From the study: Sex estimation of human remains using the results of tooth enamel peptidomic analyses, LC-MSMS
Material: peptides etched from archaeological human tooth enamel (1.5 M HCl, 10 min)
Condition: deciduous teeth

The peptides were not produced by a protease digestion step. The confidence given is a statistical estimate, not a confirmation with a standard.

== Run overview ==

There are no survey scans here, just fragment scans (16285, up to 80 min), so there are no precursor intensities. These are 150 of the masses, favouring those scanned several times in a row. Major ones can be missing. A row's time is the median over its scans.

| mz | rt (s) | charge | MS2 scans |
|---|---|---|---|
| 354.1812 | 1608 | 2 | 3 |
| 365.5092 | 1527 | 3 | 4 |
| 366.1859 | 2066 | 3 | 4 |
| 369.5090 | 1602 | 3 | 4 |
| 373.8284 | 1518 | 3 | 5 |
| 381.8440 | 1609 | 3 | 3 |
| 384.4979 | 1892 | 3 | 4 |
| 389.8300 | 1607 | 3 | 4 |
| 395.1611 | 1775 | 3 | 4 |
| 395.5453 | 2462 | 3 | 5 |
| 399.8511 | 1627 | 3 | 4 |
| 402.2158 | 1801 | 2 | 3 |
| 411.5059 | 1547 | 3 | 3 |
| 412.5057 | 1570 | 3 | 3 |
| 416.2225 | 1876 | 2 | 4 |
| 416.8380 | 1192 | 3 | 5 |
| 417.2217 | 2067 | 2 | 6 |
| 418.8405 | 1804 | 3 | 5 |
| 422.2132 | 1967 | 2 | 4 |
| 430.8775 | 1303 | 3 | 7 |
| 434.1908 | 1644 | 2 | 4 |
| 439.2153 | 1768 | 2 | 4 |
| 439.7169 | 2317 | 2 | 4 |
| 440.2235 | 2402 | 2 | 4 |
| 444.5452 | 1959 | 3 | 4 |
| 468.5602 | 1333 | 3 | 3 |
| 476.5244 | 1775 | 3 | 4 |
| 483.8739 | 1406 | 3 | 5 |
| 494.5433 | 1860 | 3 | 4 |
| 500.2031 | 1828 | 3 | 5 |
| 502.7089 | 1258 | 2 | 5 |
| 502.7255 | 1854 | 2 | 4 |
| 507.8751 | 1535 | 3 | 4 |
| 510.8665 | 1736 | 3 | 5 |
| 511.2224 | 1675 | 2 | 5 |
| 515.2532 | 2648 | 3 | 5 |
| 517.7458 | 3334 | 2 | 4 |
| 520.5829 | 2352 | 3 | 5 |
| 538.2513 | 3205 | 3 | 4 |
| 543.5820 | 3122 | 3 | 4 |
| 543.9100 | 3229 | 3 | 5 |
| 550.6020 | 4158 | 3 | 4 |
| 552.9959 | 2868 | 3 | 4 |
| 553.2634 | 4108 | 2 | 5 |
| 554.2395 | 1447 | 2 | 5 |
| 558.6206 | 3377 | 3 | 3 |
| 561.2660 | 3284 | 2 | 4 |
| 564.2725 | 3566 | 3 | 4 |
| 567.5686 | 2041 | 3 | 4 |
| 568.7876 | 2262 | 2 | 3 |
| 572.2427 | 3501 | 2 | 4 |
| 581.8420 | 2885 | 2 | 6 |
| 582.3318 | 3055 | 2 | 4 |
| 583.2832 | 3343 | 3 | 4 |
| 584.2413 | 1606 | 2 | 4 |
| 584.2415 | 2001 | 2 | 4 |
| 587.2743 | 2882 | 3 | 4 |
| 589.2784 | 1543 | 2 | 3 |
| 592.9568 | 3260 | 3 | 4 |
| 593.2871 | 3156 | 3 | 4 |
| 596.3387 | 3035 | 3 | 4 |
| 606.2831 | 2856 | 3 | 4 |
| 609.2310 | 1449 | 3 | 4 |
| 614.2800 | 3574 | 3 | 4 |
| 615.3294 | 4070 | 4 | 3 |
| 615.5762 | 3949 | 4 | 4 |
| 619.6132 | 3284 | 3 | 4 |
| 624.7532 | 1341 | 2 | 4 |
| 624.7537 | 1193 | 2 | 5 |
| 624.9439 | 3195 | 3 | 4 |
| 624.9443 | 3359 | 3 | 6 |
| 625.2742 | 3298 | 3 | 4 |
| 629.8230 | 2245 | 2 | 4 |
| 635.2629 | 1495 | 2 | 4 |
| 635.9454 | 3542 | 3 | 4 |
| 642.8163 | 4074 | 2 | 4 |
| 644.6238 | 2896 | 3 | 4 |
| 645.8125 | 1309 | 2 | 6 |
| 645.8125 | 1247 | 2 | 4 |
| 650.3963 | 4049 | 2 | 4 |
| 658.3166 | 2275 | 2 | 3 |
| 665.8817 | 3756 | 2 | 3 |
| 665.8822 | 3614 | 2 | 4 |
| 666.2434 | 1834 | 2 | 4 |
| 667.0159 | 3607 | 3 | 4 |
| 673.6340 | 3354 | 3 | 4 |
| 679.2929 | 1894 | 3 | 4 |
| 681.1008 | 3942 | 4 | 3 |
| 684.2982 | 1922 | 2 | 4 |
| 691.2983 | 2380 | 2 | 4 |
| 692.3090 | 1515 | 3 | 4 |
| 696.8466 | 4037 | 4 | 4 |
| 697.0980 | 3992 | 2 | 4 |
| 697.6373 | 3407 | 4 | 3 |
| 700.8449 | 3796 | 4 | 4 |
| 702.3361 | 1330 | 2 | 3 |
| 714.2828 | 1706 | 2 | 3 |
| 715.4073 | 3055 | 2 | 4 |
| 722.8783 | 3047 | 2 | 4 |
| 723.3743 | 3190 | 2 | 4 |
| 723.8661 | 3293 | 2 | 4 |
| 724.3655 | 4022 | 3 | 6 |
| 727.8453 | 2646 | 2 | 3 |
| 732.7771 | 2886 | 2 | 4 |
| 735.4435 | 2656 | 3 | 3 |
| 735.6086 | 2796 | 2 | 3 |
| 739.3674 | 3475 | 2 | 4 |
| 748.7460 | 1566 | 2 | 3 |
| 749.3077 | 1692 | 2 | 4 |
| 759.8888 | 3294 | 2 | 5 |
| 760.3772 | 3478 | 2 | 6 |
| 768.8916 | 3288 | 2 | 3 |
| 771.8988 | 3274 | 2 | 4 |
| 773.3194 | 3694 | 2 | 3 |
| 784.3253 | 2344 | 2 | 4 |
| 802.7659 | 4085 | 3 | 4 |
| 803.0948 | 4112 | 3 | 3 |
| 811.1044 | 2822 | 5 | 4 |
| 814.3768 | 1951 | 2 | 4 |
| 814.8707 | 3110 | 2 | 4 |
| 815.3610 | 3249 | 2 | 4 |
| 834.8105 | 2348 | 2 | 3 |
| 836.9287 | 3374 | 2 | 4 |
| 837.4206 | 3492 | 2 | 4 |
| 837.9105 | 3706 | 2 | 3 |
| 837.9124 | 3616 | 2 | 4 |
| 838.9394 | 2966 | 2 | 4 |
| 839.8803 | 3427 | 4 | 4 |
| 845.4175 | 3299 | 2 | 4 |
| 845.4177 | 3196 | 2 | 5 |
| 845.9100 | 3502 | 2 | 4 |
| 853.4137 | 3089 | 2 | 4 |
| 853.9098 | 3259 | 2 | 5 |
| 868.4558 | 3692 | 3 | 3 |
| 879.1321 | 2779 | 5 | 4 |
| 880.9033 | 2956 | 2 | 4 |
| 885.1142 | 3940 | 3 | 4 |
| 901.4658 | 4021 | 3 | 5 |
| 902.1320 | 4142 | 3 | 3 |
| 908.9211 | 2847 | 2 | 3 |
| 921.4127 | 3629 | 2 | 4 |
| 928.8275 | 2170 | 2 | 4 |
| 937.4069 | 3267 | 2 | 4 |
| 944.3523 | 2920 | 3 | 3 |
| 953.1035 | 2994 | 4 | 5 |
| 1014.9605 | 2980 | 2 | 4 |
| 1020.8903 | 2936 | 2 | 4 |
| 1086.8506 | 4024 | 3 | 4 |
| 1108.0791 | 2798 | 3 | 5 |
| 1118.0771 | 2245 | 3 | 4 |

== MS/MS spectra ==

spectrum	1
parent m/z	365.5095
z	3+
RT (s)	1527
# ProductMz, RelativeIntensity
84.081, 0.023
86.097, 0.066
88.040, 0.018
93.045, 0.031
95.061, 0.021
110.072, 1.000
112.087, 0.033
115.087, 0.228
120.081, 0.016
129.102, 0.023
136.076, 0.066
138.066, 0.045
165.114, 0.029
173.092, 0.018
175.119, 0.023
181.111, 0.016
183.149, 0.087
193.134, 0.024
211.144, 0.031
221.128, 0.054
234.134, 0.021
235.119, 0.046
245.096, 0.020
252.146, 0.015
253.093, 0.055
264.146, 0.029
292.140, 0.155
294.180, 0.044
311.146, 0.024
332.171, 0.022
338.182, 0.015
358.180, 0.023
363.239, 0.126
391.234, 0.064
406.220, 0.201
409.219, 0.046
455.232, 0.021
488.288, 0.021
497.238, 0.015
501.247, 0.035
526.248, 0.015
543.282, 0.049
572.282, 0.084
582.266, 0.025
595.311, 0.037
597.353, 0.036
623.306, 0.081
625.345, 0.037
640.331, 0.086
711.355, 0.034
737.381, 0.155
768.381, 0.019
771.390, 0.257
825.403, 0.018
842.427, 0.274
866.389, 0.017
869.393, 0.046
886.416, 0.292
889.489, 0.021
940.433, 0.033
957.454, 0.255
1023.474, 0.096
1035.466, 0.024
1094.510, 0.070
Assignments: {"409.22": "y3 +YRA", "572.28": "y4 +Y", "842.43": "y7 +GGR", "957.45": "y8 +D", "253.09": "b2 +HD", "711.36": "y5-NH3", "768.38": "y6-NH3", "825.40": "y7-NH3", "940.43": "y8-NH3", "1094.51": "parent", "88.04": "D immonium", "110.07": "H immonium", "112.09": "R-NH3 immonium", "136.08": "Y immonium"}
Suggested sequence: HDGGRYYRA (99%)

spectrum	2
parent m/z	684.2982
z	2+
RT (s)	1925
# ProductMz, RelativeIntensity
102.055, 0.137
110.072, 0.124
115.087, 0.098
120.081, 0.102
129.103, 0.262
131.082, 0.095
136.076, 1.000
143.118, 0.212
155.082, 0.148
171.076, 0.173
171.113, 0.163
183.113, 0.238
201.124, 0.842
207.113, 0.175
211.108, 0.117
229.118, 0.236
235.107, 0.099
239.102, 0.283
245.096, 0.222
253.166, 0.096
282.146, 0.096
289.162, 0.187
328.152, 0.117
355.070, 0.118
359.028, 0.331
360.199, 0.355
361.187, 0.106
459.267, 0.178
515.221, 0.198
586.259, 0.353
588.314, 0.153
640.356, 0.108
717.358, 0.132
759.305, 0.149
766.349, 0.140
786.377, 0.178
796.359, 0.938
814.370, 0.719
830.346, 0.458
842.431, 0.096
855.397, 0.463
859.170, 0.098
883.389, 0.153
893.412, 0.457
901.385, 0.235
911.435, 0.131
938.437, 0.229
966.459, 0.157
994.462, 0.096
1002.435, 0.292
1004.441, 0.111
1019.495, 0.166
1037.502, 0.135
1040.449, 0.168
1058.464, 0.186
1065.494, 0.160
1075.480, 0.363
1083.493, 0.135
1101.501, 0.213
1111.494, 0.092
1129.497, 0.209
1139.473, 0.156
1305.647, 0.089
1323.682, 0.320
Assignments: {"239.10": "y2 +YG", "1139.47": "y11", "229.12": "b2 +EV", "814.37": "b8", "911.44": "b9 +P", "1058.46": "b10 +M[Oxidation]", "1129.50": "b11 +A", "1004.44": "y10-CH4SO", "1075.48": "y11-CH4SO", "211.11": "b2-H2O", "282.15": "b3-H2O", "796.36": "b8-H2O", "893.41": "b9-H2O", "994.46": "b10-CH4SO", "1040.45": "b10-H2O", "1065.49": "b11-CH4SO", "1111.49": "b11-H2O", "102.06": "a1", "201.12": "a2", "786.38": "a8", "1101.50": "a11", "136.08": "Y immonium"}
Suggested sequence: EVAGGREDPM[Oxidation]AYG (90%)

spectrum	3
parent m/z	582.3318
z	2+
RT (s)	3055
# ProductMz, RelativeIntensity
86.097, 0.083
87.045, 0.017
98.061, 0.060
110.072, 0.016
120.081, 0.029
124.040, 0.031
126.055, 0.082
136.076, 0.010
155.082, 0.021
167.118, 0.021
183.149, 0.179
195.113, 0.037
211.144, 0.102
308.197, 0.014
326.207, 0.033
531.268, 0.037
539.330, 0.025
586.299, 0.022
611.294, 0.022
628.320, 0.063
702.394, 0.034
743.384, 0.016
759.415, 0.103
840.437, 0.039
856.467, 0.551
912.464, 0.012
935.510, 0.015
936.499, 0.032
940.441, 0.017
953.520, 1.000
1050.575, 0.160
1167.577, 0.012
Assignments: {"326.21": "y3 +PPI", "539.33": "y5 +GR", "702.39": "y6 +Y", "759.42": "y7 +G", "856.47": "y8 +P", "953.52": "y9 +P", "1050.58": "y10 +P", "211.14": "b2 +LP", "308.20": "b3 +P", "935.51": "b9", "936.50": "y9-NH3", "183.15": "a2", "155.08": "int. PG", "167.12": "int. PP-CO", "195.11": "int. PP", "531.27": "int. PGYGR", "628.32": "int. PPGYGR", "86.10": "L/I immonium", "136.08": "Y immonium"}
Suggested sequence: LPPPGYGRPPI (99%)

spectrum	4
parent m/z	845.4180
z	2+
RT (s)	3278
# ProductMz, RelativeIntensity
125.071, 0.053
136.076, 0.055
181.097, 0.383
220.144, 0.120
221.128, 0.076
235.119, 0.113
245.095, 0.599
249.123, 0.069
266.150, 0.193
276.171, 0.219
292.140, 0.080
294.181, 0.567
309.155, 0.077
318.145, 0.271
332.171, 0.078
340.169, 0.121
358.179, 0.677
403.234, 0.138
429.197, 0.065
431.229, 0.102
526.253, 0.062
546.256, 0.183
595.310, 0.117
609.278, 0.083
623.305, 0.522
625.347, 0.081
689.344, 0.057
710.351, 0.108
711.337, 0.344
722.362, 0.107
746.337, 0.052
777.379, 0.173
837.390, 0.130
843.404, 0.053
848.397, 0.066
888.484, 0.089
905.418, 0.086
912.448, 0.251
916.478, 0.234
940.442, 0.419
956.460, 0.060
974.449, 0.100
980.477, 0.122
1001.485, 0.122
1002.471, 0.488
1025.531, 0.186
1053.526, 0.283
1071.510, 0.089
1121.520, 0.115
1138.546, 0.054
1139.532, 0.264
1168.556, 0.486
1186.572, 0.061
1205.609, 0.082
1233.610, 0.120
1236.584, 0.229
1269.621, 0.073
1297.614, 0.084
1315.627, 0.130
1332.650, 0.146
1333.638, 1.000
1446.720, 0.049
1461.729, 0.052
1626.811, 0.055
Assignments: {"710.35": "y6", "1001.49": "y9 +PGH", "1138.55": "y10 +H", "1332.65": "y12 +PP", "245.10": "b2 +M[Oxidation]P", "358.18": "b3 +L", "689.34": "b6 +PPH", "980.48": "b9 +PGH", "1297.61": "b12 +PGY", "1121.52": "y10-NH3", "1315.63": "y12-NH3", "181.10": "b2-CH4SO", "294.18": "b3-CH4SO", "340.17": "b3-H2O", "625.35": "b6-CH4SO", "916.48": "b9-CH4SO", "1233.61": "b12-CH4SO", "1269.62": "a12", "292.14": "int. HPG", "318.15": "int. PGY", "332.17": "int. PPH", "429.20": "int. HPGH", "431.23": "int. PGYI", "526.25": "int. PHPGH", "609.28": "int. PGHPGY", "623.31": "int. PPHPGH", "136.08": "Y immonium"}
Suggested sequence: M[Oxidation]PLPPHPGHPGYINF (99%)

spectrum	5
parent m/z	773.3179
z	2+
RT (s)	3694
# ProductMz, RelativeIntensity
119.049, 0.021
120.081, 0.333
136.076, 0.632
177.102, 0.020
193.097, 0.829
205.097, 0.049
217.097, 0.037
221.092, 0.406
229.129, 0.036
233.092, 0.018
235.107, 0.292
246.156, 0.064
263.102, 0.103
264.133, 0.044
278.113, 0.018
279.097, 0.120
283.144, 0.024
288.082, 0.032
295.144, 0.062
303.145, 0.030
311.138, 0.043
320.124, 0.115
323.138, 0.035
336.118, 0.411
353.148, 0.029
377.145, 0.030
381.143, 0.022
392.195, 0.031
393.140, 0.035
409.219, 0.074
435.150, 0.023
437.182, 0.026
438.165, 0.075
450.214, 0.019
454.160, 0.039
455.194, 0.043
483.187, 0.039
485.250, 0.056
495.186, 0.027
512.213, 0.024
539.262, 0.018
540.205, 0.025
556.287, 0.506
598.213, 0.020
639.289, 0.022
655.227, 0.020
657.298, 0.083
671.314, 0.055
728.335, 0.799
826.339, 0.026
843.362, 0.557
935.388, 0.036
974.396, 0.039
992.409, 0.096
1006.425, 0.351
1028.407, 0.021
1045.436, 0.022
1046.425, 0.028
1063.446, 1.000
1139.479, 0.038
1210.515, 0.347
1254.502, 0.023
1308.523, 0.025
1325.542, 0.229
Assignments: {"246.16": "y2 +RA", "409.22": "y3 +Y", "556.29": "y4 +F", "671.31": "y5 +D", "728.34": "y6 +G", "843.36": "y7 +D", "1006.43": "y8 +Y", "1063.45": "y9 +G", "1210.52": "y10 +F", "1325.54": "y11 +D", "221.09": "b2 +GY", "336.12": "b3 +D", "483.19": "b4 +F", "540.21": "b5 +G", "229.13": "y2-NH3", "392.20": "y3-NH3", "539.26": "y4-NH3", "826.34": "y7-NH3", "1045.44": "y9-H2O", "1046.43": "y9-NH3", "1308.52": "y11-NH3", "193.10": "a2", "455.19": "a4", "512.21": "a5", "177.10": "int. FG-CO", "205.10": "int. FG", "235.11": "int. DF-CO", "263.10": "int. DF", "279.10": "int. YD", "283.14": "int. FY-CO", "288.08": "int. DGD", "311.14": "int. FY", "320.12": "int. DFG", "393.14": "int. GYDG", "435.15": "int. DGDF", "120.08": "F immonium", "136.08": "Y immonium"}
Suggested sequence: GYDFGYDGDFYRA (99%)

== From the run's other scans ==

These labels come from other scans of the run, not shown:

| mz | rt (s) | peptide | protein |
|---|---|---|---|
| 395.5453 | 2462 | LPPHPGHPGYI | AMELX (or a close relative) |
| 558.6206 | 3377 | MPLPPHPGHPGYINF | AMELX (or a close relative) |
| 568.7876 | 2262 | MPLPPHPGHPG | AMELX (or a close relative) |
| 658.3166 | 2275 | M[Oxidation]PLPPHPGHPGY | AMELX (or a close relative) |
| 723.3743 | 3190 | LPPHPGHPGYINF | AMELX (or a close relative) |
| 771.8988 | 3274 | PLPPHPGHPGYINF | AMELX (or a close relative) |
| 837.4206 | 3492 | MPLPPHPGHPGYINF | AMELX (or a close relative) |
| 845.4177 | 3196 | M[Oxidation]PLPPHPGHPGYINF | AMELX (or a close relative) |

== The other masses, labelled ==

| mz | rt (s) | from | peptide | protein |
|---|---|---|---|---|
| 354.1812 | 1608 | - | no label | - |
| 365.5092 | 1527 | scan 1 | HDGGRYYRA | COL1A1 |
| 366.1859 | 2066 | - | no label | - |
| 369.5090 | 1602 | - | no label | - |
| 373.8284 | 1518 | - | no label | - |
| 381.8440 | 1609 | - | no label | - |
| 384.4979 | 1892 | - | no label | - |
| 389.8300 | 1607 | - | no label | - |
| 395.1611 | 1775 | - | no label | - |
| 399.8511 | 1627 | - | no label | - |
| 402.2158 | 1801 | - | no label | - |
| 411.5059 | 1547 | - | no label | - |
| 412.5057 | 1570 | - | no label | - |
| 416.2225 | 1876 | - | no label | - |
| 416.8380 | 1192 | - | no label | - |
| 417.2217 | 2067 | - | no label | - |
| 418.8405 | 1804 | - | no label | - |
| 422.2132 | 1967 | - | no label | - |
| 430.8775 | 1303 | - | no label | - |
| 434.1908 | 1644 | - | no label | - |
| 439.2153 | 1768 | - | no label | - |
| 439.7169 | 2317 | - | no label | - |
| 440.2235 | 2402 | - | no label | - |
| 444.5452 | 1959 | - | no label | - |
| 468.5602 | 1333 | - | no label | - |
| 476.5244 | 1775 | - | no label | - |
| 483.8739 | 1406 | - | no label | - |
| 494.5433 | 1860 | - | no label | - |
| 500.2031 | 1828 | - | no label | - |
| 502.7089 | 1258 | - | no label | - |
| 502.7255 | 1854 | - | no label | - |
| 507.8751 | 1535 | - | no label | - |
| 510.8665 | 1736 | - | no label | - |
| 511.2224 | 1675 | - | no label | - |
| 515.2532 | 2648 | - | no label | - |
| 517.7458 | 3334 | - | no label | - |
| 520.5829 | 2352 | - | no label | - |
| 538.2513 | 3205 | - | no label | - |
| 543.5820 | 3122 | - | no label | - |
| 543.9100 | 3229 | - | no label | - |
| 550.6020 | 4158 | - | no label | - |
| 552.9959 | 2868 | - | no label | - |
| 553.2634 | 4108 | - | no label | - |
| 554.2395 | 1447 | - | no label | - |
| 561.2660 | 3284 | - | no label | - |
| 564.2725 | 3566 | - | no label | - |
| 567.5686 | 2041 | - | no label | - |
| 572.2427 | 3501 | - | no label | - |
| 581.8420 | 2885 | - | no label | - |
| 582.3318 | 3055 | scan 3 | LPPPGYGRPPI | ENAM |
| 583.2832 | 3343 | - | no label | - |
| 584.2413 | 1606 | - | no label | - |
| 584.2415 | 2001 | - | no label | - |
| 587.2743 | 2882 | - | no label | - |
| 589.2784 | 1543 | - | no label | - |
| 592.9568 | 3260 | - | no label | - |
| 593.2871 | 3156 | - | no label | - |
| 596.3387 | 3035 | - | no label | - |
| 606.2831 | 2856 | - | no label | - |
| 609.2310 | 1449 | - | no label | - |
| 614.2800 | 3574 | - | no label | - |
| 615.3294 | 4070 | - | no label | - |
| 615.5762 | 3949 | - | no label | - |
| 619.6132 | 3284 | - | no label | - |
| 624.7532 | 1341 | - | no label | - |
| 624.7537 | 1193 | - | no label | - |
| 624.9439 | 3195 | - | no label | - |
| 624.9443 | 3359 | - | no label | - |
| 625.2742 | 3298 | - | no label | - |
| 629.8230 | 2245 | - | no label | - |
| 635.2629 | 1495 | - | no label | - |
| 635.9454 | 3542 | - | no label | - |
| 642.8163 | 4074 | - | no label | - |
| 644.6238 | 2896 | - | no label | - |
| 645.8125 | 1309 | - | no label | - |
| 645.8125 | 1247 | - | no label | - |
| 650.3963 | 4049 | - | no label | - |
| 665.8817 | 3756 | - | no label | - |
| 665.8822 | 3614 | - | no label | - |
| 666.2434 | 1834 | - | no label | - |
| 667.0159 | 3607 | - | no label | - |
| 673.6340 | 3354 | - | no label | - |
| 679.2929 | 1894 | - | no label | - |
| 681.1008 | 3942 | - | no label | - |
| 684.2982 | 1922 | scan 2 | EVAGGREDPM[Oxidation]AYG | AMBN |
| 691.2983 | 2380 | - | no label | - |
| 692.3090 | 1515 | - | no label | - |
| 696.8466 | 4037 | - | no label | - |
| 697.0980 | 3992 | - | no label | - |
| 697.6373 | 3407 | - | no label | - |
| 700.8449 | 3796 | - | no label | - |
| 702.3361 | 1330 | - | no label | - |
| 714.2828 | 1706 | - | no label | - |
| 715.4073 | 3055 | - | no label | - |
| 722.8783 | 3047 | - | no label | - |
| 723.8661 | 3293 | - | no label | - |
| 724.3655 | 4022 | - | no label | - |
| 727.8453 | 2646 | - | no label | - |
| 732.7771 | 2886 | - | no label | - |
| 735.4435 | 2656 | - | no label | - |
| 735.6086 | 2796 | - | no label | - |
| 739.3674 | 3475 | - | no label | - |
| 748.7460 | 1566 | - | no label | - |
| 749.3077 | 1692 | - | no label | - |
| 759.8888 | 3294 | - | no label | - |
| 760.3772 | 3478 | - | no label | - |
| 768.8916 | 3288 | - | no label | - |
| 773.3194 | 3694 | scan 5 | GYDFGYDGDFYRA | COL1A2 |
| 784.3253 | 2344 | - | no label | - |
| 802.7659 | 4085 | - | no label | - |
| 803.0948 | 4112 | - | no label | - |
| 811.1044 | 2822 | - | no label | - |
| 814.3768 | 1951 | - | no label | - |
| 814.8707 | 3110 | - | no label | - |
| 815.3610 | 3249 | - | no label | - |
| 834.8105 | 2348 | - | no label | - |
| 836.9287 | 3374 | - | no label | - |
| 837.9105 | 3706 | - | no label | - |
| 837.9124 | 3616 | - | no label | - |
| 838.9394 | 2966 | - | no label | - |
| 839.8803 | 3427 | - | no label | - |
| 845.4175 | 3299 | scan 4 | M[Oxidation]PLPPHPGHPGYINF | AMELX (or a close relative) |
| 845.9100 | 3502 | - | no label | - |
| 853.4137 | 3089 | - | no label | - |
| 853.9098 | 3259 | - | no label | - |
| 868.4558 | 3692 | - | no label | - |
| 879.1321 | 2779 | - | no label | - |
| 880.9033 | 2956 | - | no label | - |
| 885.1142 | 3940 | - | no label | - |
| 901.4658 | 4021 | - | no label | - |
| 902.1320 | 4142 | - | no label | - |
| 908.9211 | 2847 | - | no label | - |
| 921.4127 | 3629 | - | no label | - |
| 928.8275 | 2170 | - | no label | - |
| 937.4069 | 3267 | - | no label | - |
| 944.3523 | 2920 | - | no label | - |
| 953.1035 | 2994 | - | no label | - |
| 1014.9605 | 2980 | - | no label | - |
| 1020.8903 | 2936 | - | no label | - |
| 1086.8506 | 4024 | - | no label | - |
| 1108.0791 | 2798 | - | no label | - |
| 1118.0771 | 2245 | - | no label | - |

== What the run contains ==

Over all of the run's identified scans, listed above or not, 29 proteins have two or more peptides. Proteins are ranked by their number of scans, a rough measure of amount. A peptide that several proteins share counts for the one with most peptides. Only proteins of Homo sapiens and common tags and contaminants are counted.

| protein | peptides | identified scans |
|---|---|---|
| Amelogenin, X isoform (AMELX, Q99217) | 105 | 378 |
| Ameloblastin (AMBN, Q9NP70) | 134 | 178 |
| Enamelin (ENAM, Q9NRM1) | 109 | 164 |
| Alpha-2-HS-glycoprotein (AHSG, P02765) | 43 | 59 |
| Dentin sialophosphoprotein (DSPP, Q9NZW4) | 30 | 42 |
| Collagen alpha-1(I) chain (COL1A1, P02452) | 20 | 34 |
| Collagen alpha-2(I) chain (COL1A2, P08123) | 19 | 34 |
| Amelogenin, Y isoform (AMELY, Q99218) | 20 | 33 |
| Collagen alpha-1(XVII) chain (COL17A1, Q9UMD9) | 11 | 14 |
| Amelotin (AMTN, Q6UX39) | 7 | 14 |
| Clusterin (CLU, P10909) | 9 | 12 |
| Keratin, type I cytoskeletal 9 (KRT9, P35527), a common contaminant | 8 | 11 |
| Kallikrein-4 (KLK4, Q9Y5K2) | 5 | 11 |
| Keratin, type I cytoskeletal 10 (KRT10, P13645), a common contaminant | 7 | 10 |
| Keratin, type II cytoskeletal 1 (KRT1, P04264), a common contaminant | 8 | 9 |
| Testican-1 (SPOCK1, Q08629) | 7 | 9 |
| Albumin (ALB, P02768) | 7 | 7 |
| Beta-2-microglobulin (B2M, P61769) | 6 | 7 |
| Dermcidin (DCD, P81605), a common contaminant | 4 | 7 |
| Dentin matrix acidic phosphoprotein 1 (DMP1, Q13316) | 5 | 6 |
| Integrin-binding sialoprotein (IBSP, P21815) | 3 | 5 |
| Filaggrin (FLG, P20930), a common contaminant | 3 | 4 |
| Matrix metalloproteinase-20 (MMP20, O60882) | 2 | 4 |
| Prothrombin (F2, P00734) | 3 | 3 |
| Antithrombin-III (SERPINC1, P01008) | 3 | 3 |
| Alpha-1-antitrypsin (SERPINA1, P01009) | 3 | 3 |
| Osteopontin (SPP1, P10451) | 2 | 2 |
| Odontogenic ameloblast-associated protein (ODAM, A1E959) | 2 | 2 |
| Lysozyme C (LYZ, P00698, Gallus gallus), a common contaminant | 2 | 2 |